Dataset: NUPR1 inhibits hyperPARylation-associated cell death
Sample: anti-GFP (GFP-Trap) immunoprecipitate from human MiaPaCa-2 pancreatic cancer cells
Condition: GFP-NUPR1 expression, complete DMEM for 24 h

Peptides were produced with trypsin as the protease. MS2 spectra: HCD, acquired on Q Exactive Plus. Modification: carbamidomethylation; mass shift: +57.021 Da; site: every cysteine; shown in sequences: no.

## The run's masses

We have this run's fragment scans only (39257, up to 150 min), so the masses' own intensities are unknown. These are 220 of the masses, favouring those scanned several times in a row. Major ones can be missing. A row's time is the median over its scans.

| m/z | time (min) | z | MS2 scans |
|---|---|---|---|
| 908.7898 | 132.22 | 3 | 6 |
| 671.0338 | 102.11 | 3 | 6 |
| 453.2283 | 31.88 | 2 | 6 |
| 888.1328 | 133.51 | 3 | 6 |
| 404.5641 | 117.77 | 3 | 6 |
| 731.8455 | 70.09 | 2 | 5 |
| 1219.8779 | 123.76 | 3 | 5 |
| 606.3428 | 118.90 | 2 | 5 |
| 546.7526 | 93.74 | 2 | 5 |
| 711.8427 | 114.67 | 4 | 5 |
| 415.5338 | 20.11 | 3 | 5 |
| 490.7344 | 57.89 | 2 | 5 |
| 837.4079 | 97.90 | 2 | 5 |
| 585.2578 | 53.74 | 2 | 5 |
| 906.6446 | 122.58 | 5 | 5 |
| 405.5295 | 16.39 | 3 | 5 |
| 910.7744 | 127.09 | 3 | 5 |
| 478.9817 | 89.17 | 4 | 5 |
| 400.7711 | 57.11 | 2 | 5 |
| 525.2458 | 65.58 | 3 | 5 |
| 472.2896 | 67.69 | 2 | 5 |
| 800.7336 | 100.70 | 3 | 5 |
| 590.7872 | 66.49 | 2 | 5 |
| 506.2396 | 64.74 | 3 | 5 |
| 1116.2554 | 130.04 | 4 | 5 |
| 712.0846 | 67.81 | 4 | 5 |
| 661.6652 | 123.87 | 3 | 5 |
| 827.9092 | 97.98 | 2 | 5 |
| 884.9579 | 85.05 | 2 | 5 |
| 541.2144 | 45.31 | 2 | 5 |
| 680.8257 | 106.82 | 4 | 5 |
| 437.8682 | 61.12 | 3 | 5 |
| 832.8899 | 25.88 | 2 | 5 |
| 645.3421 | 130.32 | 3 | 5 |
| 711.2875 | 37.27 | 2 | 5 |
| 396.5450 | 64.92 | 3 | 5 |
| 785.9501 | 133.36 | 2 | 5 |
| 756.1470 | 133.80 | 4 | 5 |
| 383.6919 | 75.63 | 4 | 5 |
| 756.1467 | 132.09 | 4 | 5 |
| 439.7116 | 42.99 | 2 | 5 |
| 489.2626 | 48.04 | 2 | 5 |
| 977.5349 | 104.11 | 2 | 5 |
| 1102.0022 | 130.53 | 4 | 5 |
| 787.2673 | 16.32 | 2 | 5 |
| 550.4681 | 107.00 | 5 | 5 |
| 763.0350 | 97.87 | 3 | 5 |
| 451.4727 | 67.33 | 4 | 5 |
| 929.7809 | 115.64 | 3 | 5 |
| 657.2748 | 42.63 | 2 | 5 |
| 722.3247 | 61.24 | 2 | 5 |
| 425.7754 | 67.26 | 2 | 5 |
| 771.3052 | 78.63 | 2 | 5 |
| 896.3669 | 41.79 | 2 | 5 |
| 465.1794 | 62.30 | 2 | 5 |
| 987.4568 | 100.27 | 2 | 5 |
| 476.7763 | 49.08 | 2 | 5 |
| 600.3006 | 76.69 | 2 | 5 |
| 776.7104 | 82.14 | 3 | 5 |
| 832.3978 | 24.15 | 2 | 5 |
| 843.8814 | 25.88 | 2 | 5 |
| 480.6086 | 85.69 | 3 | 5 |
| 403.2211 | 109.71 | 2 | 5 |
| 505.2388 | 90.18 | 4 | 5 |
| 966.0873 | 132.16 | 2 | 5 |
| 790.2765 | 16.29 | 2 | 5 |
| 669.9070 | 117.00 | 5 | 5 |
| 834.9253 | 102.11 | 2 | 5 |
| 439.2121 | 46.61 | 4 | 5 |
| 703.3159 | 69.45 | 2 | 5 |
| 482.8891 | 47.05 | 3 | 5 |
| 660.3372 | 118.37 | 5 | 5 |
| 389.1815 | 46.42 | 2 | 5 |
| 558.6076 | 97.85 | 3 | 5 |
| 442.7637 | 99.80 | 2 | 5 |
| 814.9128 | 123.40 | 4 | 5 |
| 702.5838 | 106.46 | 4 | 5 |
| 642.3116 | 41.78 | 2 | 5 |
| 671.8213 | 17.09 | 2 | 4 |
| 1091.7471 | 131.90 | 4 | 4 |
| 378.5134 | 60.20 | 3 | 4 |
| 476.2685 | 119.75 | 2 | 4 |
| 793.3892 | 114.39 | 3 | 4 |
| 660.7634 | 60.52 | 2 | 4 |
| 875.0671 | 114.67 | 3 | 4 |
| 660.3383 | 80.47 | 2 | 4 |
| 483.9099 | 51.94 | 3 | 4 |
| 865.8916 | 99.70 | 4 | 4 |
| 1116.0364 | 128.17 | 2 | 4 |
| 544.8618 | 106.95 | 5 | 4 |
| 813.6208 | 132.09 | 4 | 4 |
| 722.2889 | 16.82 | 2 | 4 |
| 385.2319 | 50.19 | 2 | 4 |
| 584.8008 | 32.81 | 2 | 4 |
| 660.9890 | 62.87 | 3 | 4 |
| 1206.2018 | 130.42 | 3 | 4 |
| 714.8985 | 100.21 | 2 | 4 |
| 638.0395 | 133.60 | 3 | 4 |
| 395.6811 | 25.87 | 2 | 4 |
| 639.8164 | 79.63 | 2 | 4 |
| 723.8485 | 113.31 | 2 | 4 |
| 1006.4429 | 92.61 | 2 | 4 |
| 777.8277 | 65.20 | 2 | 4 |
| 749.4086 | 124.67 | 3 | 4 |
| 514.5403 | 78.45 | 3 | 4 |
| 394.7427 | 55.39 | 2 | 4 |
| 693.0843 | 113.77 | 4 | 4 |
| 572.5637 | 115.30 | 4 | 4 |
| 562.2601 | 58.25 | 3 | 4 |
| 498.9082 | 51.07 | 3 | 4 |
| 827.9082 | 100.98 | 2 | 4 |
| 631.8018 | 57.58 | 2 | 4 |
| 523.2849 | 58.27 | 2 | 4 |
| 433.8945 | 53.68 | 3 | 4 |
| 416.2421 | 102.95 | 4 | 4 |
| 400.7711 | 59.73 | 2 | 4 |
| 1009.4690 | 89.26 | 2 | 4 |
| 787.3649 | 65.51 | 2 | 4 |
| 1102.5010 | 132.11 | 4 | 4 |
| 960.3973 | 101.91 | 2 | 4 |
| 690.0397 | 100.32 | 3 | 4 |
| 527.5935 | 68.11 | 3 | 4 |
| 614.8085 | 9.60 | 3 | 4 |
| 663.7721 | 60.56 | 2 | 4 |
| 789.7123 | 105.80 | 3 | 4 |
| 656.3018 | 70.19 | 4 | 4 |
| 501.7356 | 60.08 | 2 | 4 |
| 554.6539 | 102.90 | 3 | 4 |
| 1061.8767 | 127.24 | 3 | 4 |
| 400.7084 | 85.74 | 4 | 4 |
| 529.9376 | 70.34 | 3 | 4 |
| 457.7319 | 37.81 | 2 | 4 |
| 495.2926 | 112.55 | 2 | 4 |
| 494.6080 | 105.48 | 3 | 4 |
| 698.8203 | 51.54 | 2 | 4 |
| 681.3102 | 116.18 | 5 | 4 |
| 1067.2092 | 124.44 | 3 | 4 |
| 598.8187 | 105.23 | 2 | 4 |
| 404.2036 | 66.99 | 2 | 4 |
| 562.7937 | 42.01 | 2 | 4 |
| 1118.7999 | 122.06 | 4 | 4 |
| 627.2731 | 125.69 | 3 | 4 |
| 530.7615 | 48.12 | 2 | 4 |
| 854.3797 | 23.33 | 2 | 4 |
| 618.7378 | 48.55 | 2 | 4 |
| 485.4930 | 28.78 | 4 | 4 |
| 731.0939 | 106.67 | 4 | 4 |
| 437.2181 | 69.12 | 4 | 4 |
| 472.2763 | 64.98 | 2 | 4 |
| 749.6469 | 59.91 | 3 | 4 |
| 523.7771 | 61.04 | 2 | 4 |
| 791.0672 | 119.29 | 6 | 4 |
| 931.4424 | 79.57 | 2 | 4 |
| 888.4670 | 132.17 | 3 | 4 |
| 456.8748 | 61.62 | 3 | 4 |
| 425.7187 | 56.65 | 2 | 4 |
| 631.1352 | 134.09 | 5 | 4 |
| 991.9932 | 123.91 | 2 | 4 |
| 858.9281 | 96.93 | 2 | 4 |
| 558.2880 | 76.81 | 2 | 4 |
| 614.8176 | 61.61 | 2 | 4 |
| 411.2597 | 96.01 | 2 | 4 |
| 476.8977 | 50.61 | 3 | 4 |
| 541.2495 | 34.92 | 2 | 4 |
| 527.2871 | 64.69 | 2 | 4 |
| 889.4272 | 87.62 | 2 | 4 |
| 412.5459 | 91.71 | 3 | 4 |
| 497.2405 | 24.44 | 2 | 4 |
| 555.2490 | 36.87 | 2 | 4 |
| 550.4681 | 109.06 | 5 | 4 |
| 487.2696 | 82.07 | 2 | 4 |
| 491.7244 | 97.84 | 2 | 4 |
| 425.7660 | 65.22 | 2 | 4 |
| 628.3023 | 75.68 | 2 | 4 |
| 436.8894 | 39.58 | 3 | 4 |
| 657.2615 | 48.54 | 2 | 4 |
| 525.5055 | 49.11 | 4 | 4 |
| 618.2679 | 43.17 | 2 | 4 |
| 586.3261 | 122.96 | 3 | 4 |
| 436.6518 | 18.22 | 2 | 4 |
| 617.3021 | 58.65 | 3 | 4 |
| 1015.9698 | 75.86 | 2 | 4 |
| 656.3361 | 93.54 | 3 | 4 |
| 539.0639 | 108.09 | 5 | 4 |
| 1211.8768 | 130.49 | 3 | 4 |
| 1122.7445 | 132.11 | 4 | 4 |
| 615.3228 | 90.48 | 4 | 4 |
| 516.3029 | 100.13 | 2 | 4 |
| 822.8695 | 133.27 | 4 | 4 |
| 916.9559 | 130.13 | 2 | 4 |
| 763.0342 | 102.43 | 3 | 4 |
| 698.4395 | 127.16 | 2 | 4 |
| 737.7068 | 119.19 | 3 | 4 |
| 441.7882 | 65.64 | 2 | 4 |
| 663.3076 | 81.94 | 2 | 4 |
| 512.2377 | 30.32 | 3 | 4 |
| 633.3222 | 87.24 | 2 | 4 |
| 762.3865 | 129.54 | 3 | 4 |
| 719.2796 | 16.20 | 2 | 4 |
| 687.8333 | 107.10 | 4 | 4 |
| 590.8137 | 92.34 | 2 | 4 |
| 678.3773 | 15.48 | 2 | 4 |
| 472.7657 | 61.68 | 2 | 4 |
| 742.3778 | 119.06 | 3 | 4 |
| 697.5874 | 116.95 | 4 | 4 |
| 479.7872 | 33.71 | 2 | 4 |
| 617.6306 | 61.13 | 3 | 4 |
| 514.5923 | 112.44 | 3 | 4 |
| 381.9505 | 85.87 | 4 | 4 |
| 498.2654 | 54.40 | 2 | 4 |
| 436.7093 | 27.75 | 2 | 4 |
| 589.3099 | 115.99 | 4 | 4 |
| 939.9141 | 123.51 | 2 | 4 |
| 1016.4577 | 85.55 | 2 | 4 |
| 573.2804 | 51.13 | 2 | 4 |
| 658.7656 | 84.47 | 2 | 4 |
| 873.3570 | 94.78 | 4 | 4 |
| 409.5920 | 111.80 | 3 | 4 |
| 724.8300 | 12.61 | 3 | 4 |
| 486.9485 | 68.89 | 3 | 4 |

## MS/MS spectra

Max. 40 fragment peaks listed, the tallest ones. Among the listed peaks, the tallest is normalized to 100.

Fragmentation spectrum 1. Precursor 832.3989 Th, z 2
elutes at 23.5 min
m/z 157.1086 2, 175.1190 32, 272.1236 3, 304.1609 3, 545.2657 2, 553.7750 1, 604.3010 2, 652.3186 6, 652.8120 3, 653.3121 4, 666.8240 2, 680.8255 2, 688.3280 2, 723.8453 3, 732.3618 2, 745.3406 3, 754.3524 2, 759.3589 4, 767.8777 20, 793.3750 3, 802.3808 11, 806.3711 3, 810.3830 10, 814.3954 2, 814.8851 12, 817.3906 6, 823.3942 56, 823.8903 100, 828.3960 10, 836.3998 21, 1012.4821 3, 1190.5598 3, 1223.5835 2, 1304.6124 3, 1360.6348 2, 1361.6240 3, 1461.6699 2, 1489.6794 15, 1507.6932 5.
Proposed peptides:
* EAAANTNRPSPGGHER [0.99]
Protein: Nuclear protein 1 (NUPR1, O60356)
Assignments:
| m/z | ion |
|---|---|
| 175.1190 | y1 |
| 304.1609 | y2 |
| 652.3186 | y6 |
| 836.3998 | y8 |
| 553.7750 | y10++ |
| 604.3010 | y11++ |
| 732.3618 | y14++ |
| 767.8777 | y15++ |
| 272.1236 | b3 |
| 828.3960 | b8 |
| 1012.4821 | b10 |
| 1223.5835 | b13 |
| 1360.6348 | b14 |
| 680.8255 | b14++ |
| 1489.6794 | b15 |
| 745.3406 | b15++ |
| 157.1086 | y1-H2O |
| 545.2657 | y10-NH3++ |
| 1190.5598 | y11-NH3 |
| 1304.6124 | y12-NH3 |
| 652.8120 | y12-NH3++ |
| 688.3280 | y13-NH3++ |
| 723.8453 | y14-NH3++ |
| 759.3589 | y15-NH3++ |
| 810.3830 | b8-H2O |
| 823.3942 | prec-H2O++ |
| 823.8903 | prec-NH3++ |
| 653.3121 | y12-NH3++ M+1 |

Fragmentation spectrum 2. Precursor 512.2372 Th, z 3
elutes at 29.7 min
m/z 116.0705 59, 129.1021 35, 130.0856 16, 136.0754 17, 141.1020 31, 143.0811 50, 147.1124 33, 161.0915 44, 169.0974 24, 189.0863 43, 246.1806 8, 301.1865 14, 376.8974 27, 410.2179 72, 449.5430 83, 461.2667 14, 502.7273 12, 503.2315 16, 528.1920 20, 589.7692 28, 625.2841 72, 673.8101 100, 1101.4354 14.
Proposed peptides:
* STPAEDDSRDSQVK [0.99]
Protein: LIM domain and actin-binding protein 1 (LIMA1, Q9UHB6)
Assignments:
| m/z | ion |
|---|---|
| 147.1124 | y1 |
| 246.1806 | y2 |
| 461.2667 | y4 |
| 410.2179 | y7++ |
| 589.7692 | y10++ |
| 625.2841 | y11++ |
| 673.8101 | y12++ |
| 449.5430 | y12+++ |
| 189.0863 | b2 |
| 129.1021 | y1-H2O |
| 130.0856 | y1-NH3 |
| 161.0915 | a2 |
| 141.1020 | internal PA-CO |
| 169.0974 | internal PA |
| 528.1920 | internal PAEDD |

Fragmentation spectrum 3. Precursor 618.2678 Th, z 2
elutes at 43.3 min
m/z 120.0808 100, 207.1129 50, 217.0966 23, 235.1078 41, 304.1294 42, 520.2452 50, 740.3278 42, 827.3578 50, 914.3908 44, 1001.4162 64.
Proposed peptides:
* FSSSSGYGGGSSR [0.90]
Protein: Keratin, type I cytoskeletal 9 (KRT9, P35527) (or a close relative), a common contaminant
Assignments:
| m/z | ion |
|---|---|
| 520.2452 | y6 |
| 740.3278 | y8 |
| 827.3578 | y9 |
| 914.3908 | y10 |
| 1001.4162 | y11 |
| 235.1078 | b2 |
| 217.0966 | b2-H2O |
| 304.1294 | b3-H2O |
| 207.1129 | a2 |
| 120.0808 | immonium F |

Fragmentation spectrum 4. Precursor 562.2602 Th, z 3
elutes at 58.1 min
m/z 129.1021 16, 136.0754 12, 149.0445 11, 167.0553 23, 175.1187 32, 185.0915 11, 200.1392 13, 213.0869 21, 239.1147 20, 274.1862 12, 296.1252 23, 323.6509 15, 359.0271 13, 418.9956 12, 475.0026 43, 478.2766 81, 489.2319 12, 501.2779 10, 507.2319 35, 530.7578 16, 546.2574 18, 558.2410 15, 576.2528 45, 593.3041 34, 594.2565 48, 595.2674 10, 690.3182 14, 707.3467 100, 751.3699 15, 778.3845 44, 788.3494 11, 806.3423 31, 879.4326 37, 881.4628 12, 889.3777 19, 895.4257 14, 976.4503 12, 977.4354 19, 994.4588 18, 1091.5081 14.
Proposed peptides:
* HTGPNSPDTANDGFVR [0.99]
Protein: Heterogeneous nuclear ribonucleoprotein H (HNRNPH1, P31943) (or a close relative)
Assignments:
| m/z | ion |
|---|---|
| 175.1187 | y1 |
| 274.1862 | y2 |
| 478.2766 | y4 |
| 593.3041 | y5 |
| 707.3467 | y6 |
| 778.3845 | y7 |
| 879.4326 | y8 |
| 994.4588 | y9 |
| 1091.5081 | y10 |
| 546.2574 | y10++ |
| 239.1147 | b2 |
| 507.2319 | b5 |
| 594.2565 | b6 |
| 806.3423 | b8 |
| 690.3182 | y6-NH3 |
| 976.4503 | y9-H2O |
| 977.4354 | y9-NH3 |
| 576.2528 | b6-H2O |
| 889.3777 | b9-H2O |
| 185.0915 | internal SP |
| 213.0869 | internal PD |

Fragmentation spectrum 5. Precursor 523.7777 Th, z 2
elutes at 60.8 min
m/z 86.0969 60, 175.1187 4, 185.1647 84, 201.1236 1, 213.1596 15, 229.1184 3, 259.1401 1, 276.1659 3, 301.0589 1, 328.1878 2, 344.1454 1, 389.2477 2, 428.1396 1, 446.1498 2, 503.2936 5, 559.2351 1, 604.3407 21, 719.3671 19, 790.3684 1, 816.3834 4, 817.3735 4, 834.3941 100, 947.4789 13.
Proposed peptides:
* VIDDTNITR [0.99]
Protein: Keratin, type I cytoskeletal 18 (KRT18, P05783) (or a close relative)
Assignments:
| m/z | ion |
|---|---|
| 175.1187 | y1 |
| 276.1659 | y2 |
| 389.2477 | y3 |
| 503.2936 | y4 |
| 604.3407 | y5 |
| 719.3671 | y6 |
| 834.3941 | y7 |
| 947.4789 | y8 |
| 213.1596 | b2 |
| 328.1878 | b3 |
| 259.1401 | y2-NH3 |
| 816.3834 | y7-H2O |
| 817.3735 | y7-NH3 |
| 185.1647 | a2 |
| 201.1236 | internal ID-CO |
| 229.1184 | internal ID |
| 344.1454 | internal IDD |
| 446.1498 | internal DDTN |
| 86.0969 | immonium L/I |

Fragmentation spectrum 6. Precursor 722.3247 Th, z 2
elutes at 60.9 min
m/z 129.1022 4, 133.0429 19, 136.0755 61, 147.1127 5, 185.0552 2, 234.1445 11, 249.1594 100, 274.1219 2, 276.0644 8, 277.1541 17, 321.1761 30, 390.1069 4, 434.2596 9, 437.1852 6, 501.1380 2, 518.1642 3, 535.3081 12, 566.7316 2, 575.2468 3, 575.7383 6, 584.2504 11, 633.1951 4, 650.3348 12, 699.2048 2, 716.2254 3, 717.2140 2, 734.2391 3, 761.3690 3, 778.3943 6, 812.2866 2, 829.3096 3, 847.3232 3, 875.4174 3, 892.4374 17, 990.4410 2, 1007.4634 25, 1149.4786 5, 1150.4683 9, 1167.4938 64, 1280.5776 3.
Proposed peptides:
* YICDNQDTISSK [0.99]
Protein: Albumin (ALB, P02769, Bos taurus), a common contaminant
Assignments:
| m/z | ion |
|---|---|
| 147.1127 | y1 |
| 234.1445 | y2 |
| 321.1761 | y3 |
| 434.2596 | y4 |
| 535.3081 | y5 |
| 650.3348 | y6 |
| 778.3943 | y7 |
| 892.4374 | y8 |
| 1007.4634 | y9 |
| 1167.4938 | y10 |
| 584.2504 | y10++ |
| 1280.5776 | y11 |
| 277.1541 | b2 |
| 437.1852 | b3 |
| 129.1022 | y1-H2O |
| 761.3690 | y7-NH3 |
| 875.4174 | y8-NH3 |
| 990.4410 | y9-NH3 |
| 1149.4786 | y10-H2O |
| 1150.4683 | y10-NH3 |
| 575.2468 | y10-H2O++ |
| 575.7383 | y10-NH3++ |
| 249.1594 | a2 |
| 274.1219 | internal IC |
| 276.0644 | internal CD |
| 390.1069 | internal CDN |
| 518.1642 | internal CDNQ |
| 133.0429 | immonium C(cam) |
| 136.0755 | immonium Y |

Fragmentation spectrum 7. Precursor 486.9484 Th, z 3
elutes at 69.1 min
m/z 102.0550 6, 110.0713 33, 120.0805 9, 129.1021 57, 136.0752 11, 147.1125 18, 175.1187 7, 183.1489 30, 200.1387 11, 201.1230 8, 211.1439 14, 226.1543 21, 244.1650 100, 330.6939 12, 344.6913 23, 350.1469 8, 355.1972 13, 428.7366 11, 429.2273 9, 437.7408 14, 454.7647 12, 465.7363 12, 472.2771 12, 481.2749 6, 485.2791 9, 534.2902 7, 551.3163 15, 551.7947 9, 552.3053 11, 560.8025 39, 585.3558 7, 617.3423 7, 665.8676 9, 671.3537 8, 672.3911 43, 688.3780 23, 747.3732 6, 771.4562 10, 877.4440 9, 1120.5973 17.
Proposed peptides:
* KPLPDHVSIVEPK [0.99]
Protein: Small ribosomal subunit protein uS3 (RPS3, P23396)
Assignments:
| m/z | ion |
|---|---|
| 147.1125 | y1 |
| 244.1650 | y2 |
| 472.2771 | y4 |
| 585.3558 | y5 |
| 672.3911 | y6 |
| 771.4562 | y7 |
| 454.7647 | y8++ |
| 1120.5973 | y10 |
| 560.8025 | y10++ |
| 617.3423 | y11++ |
| 665.8676 | y12++ |
| 226.1543 | b2 |
| 551.3163 | b5 |
| 688.3780 | b6 |
| 344.6913 | b6++ |
| 437.7408 | b8++ |
| 129.1021 | y1-H2O |
| 355.1972 | y3-H2O |
| 551.7947 | y10-H2O++ |
| 534.2902 | b5-NH3 |
| 671.3537 | b6-NH3 |
| 428.7366 | b8-H2O++ |
| 429.2273 | b8-NH3++ |
| 485.2791 | b9-H2O++ |
| 481.2749 | prec-NH3+++ |
| 183.1489 | internal PL-CO |
| 201.1230 | internal SI |
| 211.1439 | internal PL |
| 350.1469 | internal PDH |
| 102.0550 | immonium E |
| 110.0713 | immonium H |

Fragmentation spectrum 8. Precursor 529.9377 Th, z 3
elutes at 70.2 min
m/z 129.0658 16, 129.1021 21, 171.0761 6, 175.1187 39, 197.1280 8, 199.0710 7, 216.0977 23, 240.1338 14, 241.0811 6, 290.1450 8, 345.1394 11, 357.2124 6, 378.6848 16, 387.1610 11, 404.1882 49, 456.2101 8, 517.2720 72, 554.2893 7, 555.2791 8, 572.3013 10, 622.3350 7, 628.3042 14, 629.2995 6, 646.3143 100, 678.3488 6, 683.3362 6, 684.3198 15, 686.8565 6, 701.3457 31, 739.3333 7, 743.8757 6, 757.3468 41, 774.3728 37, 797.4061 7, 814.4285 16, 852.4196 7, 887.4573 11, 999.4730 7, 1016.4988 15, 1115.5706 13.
Proposed peptides:
* TNEKVELQELNDR [0.99]
Protein: Vimentin (VIM, P08670) (or a close relative)
Assignments:
| m/z | ion |
|---|---|
| 175.1187 | y1 |
| 290.1450 | y2 |
| 404.1882 | y3 |
| 517.2720 | y4 |
| 646.3143 | y5 |
| 774.3728 | y6 |
| 887.4573 | y7 |
| 1016.4988 | y8 |
| 1115.5706 | y9 |
| 622.3350 | y10++ |
| 686.8565 | y11++ |
| 743.8757 | y12++ |
| 216.0977 | b2 |
| 345.1394 | b3 |
| 572.3013 | b5 |
| 701.3457 | b6 |
| 814.4285 | b7 |
| 387.1610 | y3-NH3 |
| 628.3042 | y5-H2O |
| 757.3468 | y6-NH3 |
| 378.6848 | y6-H2O++ |
| 999.4730 | y8-NH3 |
| 678.3488 | y11-NH3++ |
| 199.0710 | b2-NH3 |
| 456.2101 | b4-NH3 |
| 554.2893 | b5-H2O |
| 555.2791 | b5-NH3 |
| 683.3362 | b6-H2O |
| 684.3198 | b6-NH3 |
| 797.4061 | b7-NH3 |
| 357.2124 | internal EKV |

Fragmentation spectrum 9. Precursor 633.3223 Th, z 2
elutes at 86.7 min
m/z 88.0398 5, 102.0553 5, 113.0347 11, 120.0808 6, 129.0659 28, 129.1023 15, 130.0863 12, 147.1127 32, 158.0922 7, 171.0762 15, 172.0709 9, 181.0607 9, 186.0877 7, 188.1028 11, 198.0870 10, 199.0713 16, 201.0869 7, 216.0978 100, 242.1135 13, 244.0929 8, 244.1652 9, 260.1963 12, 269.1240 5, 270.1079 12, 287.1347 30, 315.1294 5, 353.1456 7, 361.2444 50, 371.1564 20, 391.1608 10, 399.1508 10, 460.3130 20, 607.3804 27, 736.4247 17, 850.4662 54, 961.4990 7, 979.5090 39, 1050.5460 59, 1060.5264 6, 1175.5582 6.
Proposed peptides:
* TNAENEFVTIK [0.99]
Protein: Keratin, type II cytoskeletal 1 (KRT1, P04264) (or a close relative), a common contaminant
Assignments:
| m/z | ion |
|---|---|
| 147.1127 | y1 |
| 260.1963 | y2 |
| 361.2444 | y3 |
| 460.3130 | y4 |
| 607.3804 | y5 |
| 736.4247 | y6 |
| 850.4662 | y7 |
| 979.5090 | y8 |
| 1050.5460 | y9 |
| 216.0978 | b2 |
| 287.1347 | b3 |
| 129.1023 | y1-H2O |
| 130.0863 | y1-NH3 |
| 961.4990 | y8-H2O |
| 198.0870 | b2-H2O |
| 199.0713 | b2-NH3 |
| 269.1240 | b3-H2O |
| 270.1079 | b3-NH3 |
| 399.1508 | b4-NH3 |
| 188.1028 | a2 |
| 158.0922 | internal NA-CO |
| 186.0877 | internal NA |
| 201.0869 | internal AE |
| 244.0929 | internal EN |
| 315.1294 | internal NAE |
| 391.1608 | internal NEF |
| 102.0553 | immonium E |
| 120.0808 | immonium F |

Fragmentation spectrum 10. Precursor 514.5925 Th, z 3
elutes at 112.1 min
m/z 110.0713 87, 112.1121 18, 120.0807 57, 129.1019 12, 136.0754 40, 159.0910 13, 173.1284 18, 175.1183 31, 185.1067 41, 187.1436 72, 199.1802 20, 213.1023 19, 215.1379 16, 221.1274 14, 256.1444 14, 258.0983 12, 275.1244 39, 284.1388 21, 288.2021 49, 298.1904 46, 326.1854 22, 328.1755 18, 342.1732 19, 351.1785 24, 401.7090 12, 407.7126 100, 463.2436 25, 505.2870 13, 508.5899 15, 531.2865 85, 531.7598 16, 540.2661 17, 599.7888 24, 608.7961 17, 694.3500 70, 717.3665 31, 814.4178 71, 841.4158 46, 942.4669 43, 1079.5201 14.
Proposed peptides:
* IWYHTFYNELR [0.90]
Protein: Beta-actin-like protein 2 (ACTBL2, Q562R1)
Assignments:
| m/z | ion |
|---|---|
| 175.1183 | y1 |
| 288.2021 | y2 |
| 531.2865 | y4 |
| 694.3500 | y5 |
| 841.4158 | y6 |
| 942.4669 | y7 |
| 1079.5201 | y8 |
| 540.2661 | y8++ |
| 110.0713 | immonium H |
| 120.0807 | immonium F |
| 136.0754 | immonium Y |
| 159.0910 | immonium W |

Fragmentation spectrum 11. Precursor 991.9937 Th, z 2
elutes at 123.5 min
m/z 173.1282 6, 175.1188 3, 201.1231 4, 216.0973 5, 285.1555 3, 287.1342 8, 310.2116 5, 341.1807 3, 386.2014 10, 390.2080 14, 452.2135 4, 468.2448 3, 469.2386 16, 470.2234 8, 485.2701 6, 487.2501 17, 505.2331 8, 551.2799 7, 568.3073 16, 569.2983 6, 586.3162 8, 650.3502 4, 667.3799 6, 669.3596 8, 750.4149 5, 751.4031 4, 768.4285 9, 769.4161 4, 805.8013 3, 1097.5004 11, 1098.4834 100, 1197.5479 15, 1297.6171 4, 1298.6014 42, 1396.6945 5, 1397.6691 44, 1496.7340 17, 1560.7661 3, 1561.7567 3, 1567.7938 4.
Proposed peptides:
* TVTNAVVTVPAYFN[Deamidated]DSQR [0.95]
Protein: Heat shock cognate 71 kDa protein (HSPA8, P11142)
Assignments:
| m/z | ion |
|---|---|
| 175.1188 | y1 |
| 390.2080 | y3 |
| 505.2331 | y4 |
| 1098.4834 | y9 |
| 1197.5479 | y10 |
| 1298.6014 | y11 |
| 1397.6691 | y12 |
| 1496.7340 | y13 |
| 201.1231 | b2 |
| 487.2501 | b5 |
| 586.3162 | b6 |
| 469.2386 | b5-H2O |
| 470.2234 | b5-NH3 |
| 568.3073 | b6-H2O |
| 569.2983 | b6-NH3 |
| 667.3799 | b7-H2O |
| 768.4285 | b8-H2O |
| 769.4161 | b8-NH3 |
| 173.1282 | a2 |
| 216.0973 | internal TN |
| 285.1555 | internal NAV |
| 287.1342 | internal TNA |
| 386.2014 | internal VTNA |

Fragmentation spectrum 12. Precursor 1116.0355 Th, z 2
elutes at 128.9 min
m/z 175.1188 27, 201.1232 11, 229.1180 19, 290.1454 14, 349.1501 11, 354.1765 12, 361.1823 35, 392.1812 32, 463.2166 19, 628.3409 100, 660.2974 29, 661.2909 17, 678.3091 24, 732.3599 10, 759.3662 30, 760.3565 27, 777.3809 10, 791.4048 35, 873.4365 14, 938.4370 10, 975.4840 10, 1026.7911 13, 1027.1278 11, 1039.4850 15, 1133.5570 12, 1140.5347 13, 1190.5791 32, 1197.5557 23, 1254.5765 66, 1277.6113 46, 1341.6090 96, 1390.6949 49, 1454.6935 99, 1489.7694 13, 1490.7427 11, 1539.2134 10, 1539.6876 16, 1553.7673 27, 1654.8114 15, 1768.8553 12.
Proposed peptides:
* DLYANTVLSGGTTM[Oxidation]YPGIADR [0.99]
Protein: Actin, cytoplasmic 1 (ACTB, P60709) (or a close relative)
Assignments:
| m/z | ion |
|---|---|
| 175.1188 | y1 |
| 290.1454 | y2 |
| 361.1823 | y3 |
| 628.3409 | y6 |
| 791.4048 | y7 |
| 938.4370 | y8 |
| 1039.4850 | y9 |
| 1140.5347 | y10 |
| 1197.5557 | y11 |
| 1254.5765 | y12 |
| 1341.6090 | y13 |
| 1454.6935 | y14 |
| 1553.7673 | y15 |
| 1654.8114 | y16 |
| 1768.8553 | y17 |
| 229.1180 | b2 |
| 392.1812 | b3 |
| 463.2166 | b4 |
| 678.3091 | b6 |
| 777.3809 | b7 |
| 975.4840 | y9-CH4SO |
| 1133.5570 | y11-CH4SO |
| 1190.5791 | y12-CH4SO |
| 1277.6113 | y13-CH4SO |
| 1390.6949 | y14-CH4SO |
| 1489.7694 | y15-CH4SO |
| 660.2974 | b6-H2O |
| 759.3662 | b7-H2O |
| 760.3565 | b7-NH3 |
| 873.4365 | b8-NH3 |
| 201.1232 | a2 |
| 349.1501 | internal YAN |

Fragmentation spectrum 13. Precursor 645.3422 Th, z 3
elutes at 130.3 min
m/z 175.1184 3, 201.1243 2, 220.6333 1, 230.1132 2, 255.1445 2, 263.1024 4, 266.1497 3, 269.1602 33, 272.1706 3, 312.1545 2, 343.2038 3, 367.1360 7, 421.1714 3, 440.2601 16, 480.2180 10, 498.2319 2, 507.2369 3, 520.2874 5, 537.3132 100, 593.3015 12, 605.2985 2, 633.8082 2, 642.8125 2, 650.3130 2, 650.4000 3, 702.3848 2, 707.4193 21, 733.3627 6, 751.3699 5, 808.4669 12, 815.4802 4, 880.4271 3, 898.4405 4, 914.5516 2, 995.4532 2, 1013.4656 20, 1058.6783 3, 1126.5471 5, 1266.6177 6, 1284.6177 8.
Proposed peptides:
* DNHLLGTFDLTGIPPAPR [0.99]
Protein: Endoplasmic reticulum chaperone BiP (HSPA5, P11021)
Assignments:
| m/z | ion |
|---|---|
| 175.1184 | y1 |
| 272.1706 | y2 |
| 343.2038 | y3 |
| 440.2601 | y4 |
| 220.6333 | y4++ |
| 537.3132 | y5 |
| 269.1602 | y5++ |
| 650.4000 | y6 |
| 707.4193 | y7 |
| 808.4669 | y8 |
| 367.1360 | b3 |
| 480.2180 | b4 |
| 593.3015 | b5 |
| 751.3699 | b7 |
| 898.4405 | b8 |
| 1013.4656 | b9 |
| 507.2369 | b9++ |
| 1126.5471 | b10 |
| 1284.6177 | b12 |
| 642.8125 | b12++ |
| 255.1445 | y2-NH3 |
| 520.2874 | y5-NH3 |
| 733.3627 | b7-H2O |
| 880.4271 | b8-H2O |
| 995.4532 | b9-H2O |
| 498.2319 | b9-H2O++ |
| 605.2985 | b11-H2O++ |
| 1266.6177 | b12-H2O |
| 633.8082 | b12-H2O++ |
| 263.1024 | internal FD |
| 266.1497 | internal PPA |
| 421.1714 | internal GTFD |

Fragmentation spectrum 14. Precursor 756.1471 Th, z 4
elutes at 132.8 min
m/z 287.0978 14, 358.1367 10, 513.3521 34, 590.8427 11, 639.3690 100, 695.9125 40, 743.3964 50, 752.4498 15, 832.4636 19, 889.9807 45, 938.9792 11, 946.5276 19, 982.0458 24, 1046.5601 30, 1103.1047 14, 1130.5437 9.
Proposed peptides:
* DGNASGTTLLEALDCILPPTRPTDKPLR [0.90]
Protein: Elongation factor 1-alpha 1 (EEF1A1, P68104) (or a close relative)
Assignments:
| m/z | ion |
|---|---|
| 513.3521 | y4 |
| 590.8427 | y10++ |
| 639.3690 | y11++ |
| 695.9125 | y12++ |
| 752.4498 | y13++ |
| 832.4636 | y14++ |
| 889.9807 | y15++ |
| 946.5276 | y16++ |
| 982.0458 | y17++ |
| 1046.5601 | y18++ |
| 1103.1047 | y19++ |
| 287.0978 | b3 |
| 358.1367 | b4 |
| 1130.5437 | b12 |

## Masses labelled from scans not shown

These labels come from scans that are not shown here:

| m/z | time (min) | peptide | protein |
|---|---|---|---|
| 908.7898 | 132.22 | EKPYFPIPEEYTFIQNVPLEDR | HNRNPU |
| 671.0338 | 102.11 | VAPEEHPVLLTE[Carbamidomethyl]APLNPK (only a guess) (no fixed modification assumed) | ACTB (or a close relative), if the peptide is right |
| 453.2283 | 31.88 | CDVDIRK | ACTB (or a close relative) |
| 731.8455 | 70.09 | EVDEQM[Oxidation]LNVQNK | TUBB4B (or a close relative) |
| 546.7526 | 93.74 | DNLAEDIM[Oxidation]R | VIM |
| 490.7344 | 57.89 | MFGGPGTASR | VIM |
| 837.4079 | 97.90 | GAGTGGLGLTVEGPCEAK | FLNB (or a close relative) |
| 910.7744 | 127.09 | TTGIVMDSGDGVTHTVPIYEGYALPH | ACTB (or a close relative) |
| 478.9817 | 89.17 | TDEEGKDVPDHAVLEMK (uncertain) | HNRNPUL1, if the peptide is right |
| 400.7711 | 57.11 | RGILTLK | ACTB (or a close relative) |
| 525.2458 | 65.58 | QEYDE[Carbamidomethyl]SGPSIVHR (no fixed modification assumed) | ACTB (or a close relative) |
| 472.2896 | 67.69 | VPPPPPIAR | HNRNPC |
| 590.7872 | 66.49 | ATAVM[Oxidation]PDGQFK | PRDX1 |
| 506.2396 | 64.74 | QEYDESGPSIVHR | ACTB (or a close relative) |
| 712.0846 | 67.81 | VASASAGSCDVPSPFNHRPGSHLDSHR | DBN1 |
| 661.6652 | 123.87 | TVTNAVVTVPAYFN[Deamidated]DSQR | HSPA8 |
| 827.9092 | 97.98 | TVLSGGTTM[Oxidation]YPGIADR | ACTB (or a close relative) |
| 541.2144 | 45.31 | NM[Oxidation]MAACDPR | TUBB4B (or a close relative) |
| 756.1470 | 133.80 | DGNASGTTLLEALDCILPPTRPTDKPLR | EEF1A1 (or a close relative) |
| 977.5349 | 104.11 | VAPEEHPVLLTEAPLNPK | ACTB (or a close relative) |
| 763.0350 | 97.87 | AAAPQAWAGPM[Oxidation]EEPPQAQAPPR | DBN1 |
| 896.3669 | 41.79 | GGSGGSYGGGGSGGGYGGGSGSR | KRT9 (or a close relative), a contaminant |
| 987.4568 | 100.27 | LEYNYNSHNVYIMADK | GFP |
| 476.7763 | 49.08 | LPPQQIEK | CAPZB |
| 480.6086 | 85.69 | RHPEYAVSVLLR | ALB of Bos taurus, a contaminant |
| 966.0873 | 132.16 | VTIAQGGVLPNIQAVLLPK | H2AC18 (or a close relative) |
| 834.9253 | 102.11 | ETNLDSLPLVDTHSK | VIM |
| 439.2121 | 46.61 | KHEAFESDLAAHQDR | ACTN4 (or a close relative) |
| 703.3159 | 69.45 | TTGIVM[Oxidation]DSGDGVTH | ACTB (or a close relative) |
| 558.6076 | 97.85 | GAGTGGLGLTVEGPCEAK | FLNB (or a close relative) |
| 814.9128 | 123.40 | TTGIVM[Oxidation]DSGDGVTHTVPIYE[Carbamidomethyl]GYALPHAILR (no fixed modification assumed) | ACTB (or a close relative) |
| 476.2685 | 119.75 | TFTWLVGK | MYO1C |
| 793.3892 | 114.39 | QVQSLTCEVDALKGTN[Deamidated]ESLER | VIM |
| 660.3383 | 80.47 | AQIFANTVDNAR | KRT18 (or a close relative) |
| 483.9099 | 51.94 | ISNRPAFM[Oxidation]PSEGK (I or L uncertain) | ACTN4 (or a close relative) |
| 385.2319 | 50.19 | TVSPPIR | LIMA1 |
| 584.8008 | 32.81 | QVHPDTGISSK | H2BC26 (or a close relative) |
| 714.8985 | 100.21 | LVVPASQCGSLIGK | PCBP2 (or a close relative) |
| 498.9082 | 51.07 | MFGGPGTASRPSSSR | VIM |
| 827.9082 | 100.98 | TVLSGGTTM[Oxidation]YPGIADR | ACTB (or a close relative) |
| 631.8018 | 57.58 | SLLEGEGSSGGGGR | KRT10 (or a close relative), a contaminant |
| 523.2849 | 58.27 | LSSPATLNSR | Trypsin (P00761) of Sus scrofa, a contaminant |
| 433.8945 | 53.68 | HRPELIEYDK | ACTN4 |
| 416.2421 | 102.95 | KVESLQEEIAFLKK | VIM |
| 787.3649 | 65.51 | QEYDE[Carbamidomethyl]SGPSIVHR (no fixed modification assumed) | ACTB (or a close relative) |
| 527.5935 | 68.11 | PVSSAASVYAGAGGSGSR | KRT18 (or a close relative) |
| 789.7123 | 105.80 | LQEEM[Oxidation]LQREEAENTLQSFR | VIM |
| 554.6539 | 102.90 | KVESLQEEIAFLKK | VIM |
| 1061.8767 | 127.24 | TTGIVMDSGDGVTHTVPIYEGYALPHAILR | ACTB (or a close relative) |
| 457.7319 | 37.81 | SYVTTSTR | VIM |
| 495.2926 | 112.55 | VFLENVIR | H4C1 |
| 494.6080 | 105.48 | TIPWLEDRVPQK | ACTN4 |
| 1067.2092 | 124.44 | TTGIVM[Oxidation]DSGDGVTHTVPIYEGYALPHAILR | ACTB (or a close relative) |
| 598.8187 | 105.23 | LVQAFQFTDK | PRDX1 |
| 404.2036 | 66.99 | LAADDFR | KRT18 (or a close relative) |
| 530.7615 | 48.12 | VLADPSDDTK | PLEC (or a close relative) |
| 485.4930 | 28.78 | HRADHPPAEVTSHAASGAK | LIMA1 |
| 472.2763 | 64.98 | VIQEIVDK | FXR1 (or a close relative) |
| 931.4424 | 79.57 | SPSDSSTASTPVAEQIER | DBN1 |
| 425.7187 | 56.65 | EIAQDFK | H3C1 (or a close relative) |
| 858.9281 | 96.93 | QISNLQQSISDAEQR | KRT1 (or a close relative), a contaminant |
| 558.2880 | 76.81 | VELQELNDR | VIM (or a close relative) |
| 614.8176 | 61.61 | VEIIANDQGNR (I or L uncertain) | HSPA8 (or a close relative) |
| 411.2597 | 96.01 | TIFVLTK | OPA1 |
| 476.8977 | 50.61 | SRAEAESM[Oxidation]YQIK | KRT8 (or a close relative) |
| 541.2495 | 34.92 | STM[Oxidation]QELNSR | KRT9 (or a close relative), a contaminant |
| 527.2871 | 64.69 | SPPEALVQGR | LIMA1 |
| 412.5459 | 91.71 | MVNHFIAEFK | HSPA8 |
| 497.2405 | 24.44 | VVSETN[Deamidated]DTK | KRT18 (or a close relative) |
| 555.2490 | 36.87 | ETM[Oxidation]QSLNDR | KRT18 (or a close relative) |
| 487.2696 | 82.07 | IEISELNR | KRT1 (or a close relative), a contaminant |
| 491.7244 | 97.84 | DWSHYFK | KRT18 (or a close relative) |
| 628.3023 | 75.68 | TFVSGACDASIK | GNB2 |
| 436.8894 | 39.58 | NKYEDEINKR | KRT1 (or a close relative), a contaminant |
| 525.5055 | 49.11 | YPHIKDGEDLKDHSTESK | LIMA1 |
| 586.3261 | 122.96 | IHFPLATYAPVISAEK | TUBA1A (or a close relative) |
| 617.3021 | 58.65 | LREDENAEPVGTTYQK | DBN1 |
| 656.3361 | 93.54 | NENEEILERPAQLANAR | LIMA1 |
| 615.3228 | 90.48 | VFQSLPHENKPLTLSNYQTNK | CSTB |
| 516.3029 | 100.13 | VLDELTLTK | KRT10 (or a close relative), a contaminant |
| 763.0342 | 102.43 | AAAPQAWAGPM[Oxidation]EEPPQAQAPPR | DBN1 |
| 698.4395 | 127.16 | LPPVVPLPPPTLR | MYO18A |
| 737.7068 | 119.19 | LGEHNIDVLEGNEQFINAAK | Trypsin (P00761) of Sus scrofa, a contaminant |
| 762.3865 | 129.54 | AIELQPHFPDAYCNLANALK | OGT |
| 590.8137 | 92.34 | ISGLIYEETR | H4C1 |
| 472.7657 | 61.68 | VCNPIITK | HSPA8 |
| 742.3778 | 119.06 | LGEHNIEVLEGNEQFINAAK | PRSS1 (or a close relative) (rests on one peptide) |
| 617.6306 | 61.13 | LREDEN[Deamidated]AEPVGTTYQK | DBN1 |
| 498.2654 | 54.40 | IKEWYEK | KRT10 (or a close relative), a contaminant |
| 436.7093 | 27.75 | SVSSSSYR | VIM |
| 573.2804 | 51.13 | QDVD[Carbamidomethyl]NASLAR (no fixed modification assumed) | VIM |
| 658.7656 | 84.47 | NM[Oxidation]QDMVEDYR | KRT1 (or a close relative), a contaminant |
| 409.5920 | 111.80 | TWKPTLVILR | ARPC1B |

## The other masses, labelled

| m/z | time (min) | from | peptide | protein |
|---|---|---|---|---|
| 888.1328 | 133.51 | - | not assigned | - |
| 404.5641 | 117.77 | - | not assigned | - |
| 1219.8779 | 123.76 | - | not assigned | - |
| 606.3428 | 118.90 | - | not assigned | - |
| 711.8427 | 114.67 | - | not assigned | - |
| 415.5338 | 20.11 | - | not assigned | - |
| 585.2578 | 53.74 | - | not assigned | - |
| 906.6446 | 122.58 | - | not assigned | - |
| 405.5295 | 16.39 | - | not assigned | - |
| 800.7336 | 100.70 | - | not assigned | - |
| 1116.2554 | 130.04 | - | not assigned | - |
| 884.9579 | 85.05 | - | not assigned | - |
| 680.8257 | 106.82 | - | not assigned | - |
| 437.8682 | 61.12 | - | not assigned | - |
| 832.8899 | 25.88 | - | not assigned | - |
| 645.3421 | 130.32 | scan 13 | DNHLLGTFDLTGIPPAPR | HSPA5 |
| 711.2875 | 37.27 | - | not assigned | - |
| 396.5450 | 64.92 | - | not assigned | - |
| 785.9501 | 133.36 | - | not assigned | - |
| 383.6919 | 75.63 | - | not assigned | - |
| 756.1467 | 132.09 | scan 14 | DGNASGTTLLEALDCILPPTRPTDKPLR | EEF1A1 (or a close relative) |
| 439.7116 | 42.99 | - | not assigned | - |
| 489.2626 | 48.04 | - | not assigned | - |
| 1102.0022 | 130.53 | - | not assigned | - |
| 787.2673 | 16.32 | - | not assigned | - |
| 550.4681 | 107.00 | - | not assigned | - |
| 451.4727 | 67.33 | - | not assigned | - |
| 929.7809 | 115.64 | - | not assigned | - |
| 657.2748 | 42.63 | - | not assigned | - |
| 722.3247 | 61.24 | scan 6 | YICDNQDTISSK | ALB of Bos taurus, a contaminant |
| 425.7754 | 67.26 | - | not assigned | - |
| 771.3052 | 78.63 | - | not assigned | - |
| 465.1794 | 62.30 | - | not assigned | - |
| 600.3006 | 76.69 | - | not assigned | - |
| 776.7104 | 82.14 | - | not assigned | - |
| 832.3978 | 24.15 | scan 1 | EAAANTNRPSPGGHER | NUPR1 |
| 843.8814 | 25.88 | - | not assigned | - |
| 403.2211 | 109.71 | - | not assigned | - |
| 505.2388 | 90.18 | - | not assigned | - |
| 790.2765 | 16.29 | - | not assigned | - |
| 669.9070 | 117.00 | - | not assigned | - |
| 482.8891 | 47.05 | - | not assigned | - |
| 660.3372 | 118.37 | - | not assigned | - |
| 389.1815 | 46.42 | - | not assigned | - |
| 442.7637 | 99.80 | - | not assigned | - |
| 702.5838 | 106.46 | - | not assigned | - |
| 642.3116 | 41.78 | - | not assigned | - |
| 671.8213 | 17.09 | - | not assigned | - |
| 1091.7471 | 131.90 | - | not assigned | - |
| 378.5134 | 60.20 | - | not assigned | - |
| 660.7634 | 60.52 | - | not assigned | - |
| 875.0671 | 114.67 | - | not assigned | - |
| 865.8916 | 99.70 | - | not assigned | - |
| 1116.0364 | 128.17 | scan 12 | DLYANTVLSGGTTM[Oxidation]YPGIADR | ACTB (or a close relative) |
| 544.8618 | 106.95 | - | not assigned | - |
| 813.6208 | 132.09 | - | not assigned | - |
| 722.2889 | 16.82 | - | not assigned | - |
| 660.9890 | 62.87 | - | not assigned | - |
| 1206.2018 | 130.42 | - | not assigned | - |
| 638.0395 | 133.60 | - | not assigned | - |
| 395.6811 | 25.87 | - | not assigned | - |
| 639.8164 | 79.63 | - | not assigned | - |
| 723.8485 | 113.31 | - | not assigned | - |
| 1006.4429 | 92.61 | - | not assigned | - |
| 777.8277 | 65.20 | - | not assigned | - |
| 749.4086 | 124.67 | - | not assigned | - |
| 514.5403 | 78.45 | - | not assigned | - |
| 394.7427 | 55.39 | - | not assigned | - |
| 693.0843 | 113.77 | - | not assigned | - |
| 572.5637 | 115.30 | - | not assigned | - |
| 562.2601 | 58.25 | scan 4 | HTGPNSPDTANDGFVR | HNRNPH1 (or a close relative) |
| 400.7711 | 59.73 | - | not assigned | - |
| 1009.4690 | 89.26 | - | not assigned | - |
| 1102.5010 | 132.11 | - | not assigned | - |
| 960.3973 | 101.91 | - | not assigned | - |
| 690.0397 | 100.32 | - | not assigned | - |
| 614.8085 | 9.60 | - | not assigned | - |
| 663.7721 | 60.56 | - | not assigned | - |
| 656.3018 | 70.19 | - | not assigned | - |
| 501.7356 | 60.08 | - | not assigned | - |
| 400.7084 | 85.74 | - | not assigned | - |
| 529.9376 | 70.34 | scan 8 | TNEKVELQELNDR | VIM (or a close relative) |
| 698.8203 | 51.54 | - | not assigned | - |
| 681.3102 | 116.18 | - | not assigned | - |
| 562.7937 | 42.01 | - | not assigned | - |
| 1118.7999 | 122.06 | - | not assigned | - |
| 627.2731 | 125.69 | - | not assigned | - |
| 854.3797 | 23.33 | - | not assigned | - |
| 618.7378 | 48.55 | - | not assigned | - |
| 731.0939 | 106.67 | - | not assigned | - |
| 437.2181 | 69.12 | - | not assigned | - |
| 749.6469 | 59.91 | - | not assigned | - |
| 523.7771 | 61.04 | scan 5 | VIDDTNITR | KRT18 (or a close relative) |
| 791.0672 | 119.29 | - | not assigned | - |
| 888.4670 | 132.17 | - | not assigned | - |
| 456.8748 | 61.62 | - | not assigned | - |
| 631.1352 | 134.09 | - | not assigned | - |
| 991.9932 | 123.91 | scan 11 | TVTNAVVTVPAYFN[Deamidated]DSQR | HSPA8 |
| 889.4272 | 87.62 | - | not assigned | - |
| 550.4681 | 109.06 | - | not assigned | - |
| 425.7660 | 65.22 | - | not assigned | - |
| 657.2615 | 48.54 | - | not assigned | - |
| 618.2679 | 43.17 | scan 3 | FSSSSGYGGGSSR | KRT9 (or a close relative), a contaminant |
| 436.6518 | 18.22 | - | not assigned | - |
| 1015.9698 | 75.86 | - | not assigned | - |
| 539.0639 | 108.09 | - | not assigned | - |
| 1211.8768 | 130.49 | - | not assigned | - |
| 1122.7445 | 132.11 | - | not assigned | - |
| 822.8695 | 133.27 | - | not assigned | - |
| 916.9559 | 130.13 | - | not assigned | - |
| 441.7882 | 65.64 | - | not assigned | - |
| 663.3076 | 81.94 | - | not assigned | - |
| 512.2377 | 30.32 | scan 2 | STPAEDDSRDSQVK | LIMA1 |
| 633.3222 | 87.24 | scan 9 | TNAENEFVTIK | KRT1 (or a close relative), a contaminant |
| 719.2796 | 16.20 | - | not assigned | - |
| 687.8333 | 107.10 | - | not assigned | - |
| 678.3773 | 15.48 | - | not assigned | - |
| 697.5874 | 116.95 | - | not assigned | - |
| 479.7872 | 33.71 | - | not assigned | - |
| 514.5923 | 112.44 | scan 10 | IWYHTFYNELR | ACTBL2 |
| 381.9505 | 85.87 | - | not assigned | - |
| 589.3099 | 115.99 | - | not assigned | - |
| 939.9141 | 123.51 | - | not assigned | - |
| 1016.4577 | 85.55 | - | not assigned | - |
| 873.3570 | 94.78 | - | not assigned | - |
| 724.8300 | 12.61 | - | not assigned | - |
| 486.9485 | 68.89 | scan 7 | KPLPDHVSIVEPK | RPS3 |

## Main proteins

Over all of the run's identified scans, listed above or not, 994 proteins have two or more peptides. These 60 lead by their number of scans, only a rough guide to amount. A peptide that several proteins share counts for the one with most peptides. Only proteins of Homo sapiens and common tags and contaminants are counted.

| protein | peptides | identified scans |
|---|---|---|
| Actin, cytoplasmic 1 (ACTB, P60709) | 56 | 834 |
| Vimentin (VIM, P08670) | 68 | 543 |
| Green fluorescent protein (GFP, P42212, Aequorea victoria) | 30 | 477 |
| Plectin (PLEC, Q15149) | 208 | 296 |
| LIM domain and actin-binding protein 1 (LIMA1, Q9UHB6) | 61 | 183 |
| Heat shock cognate 71 kDa protein (HSPA8, P11142) | 46 | 160 |
| Alpha-actinin-4 (ACTN4, O43707) | 58 | 149 |
| Keratin, type II cytoskeletal 1 (KRT1, P04264), a common contaminant | 41 | 135 |
| Unconventional myosin-XVIIIa (MYO18A, Q92614) | 78 | 128 |
| Keratin, type II cytoskeletal 8 (KRT8, P05787) | 32 | 116 |
| Keratin, type I cytoskeletal 18 (KRT18, P05783) | 33 | 109 |
| Tubulin beta-4B chain (TUBB4B, P68371) | 24 | 105 |
| Keratin, type I cytoskeletal 10 (KRT10, P13645), a common contaminant | 32 | 101 |
| Drebrin (DBN1, Q16643) | 31 | 101 |
| Filamin-B (FLNB, O75369) | 77 | 99 |
| Albumin (ALB, P02769, Bos taurus), a common contaminant | 43 | 99 |
| Trypsin (P00761, Sus scrofa), a common contaminant | 12 | 95 |
| Spectrin alpha chain, non-erythrocytic 1 (SPTAN1, Q13813) | 75 | 94 |
| Neuroblast differentiation-associated protein AHNAK (AHNAK, Q09666) | 81 | 93 |
| Filamin-A (FLNA, P21333) | 69 | 85 |
| Keratin, type I cytoskeletal 9 (KRT9, P35527), a common contaminant | 29 | 82 |
| Fatty acid synthase (FASN, P49327) | 58 | 81 |
| Glycogen phosphorylase, brain form (PYGB, P11216) | 42 | 76 |
| Unconventional myosin-Ic (MYO1C, O00159) | 40 | 74 |
| Supervillin (SVIL, O95425) | 56 | 69 |
| F-actin-capping protein subunit beta (CAPZB, P47756) | 21 | 69 |
| Spectrin beta chain, non-erythrocytic 1 (SPTBN1, Q01082) | 53 | 66 |
| Elongation factor 1-alpha 1 (EEF1A1, P68104) (or a close relative) | 18 | 66 |
| Tubulin alpha-1A chain (TUBA1A, Q71U36) (or a close relative) | 24 | 60 |
| Endoplasmic reticulum chaperone BiP (HSPA5, P11021) | 33 | 59 |
| Nuclear protein 1 (NUPR1, O60356) | 6 | 58 |
| Stress-70 protein, mitochondrial (HSPA9, P38646) | 30 | 57 |
| Dynamin-like GTPase OPA1, mitochondrial (OPA1, O60313) | 37 | 56 |
| Keratin, type II cytoskeletal 2 epidermal (KRT2, P35908), a common contaminant | 31 | 56 |
| 5'-nucleotidase (NT5E, P21589) | 25 | 56 |
| DNA-dependent protein kinase catalytic subunit (PRKDC, P78527) | 48 | 55 |
| Prelamin-A/C (LMNA, P02545) | 32 | 55 |
| Src substrate cortactin (CTTN, Q14247) | 29 | 48 |
| Inositol 1,4,5-trisphosphate-gated calcium channel ITPR3 (ITPR3, Q14573) | 43 | 47 |
| Clathrin heavy chain 1 (CLTC, Q00610) | 31 | 46 |
| Nucleolin (NCL, P19338) | 28 | 46 |
| Peroxiredoxin-1 (PRDX1, Q06830) | 13 | 46 |
| Trifunctional purine biosynthetic protein adenosine-3 (GART, P22102) | 30 | 44 |
| Myoferlin (MYOF, Q9NZM1) | 39 | 43 |
| Annexin A2 (ANXA2, P07355) | 22 | 43 |
| Multifunctional protein CAD (CAD, P27708) | 33 | 41 |
| Polyadenylate-binding protein 1 (PABPC1, P11940) | 25 | 41 |
| Heterogeneous nuclear ribonucleoproteins A2/B1 (HNRNPA2B1, P22626) | 19 | 39 |
| Elongation factor 2 (EEF2, P13639) | 24 | 38 |
| Actin-related protein 3 (ACTR3, P61158) | 19 | 37 |
| Phenylalanine--tRNA ligase beta subunit (FARSB, Q9NSD9) | 23 | 36 |
| RNA-binding protein FXR1 (FXR1, P51114) | 21 | 36 |
| Heterogeneous nuclear ribonucleoprotein M (HNRNPM, P52272) | 26 | 35 |
| ATP-dependent RNA helicase A (DHX9, Q08211) | 27 | 34 |
| F-actin-capping protein subunit alpha-2 (CAPZA2, P47755) | 18 | 34 |
| Keratin, type II cytoskeletal 5 (KRT5, P13647), a common contaminant | 21 | 33 |
| CTP synthase 1 (CTPS1, P17812) | 20 | 33 |
| Protein deacetylase HDAC6 (HDAC6, Q9UBN7) | 19 | 33 |
| Actin-related protein 2 (ACTR2, P61160) | 14 | 33 |
| F-actin-capping protein subunit alpha-1 (CAPZA1, P52907) | 13 | 33 |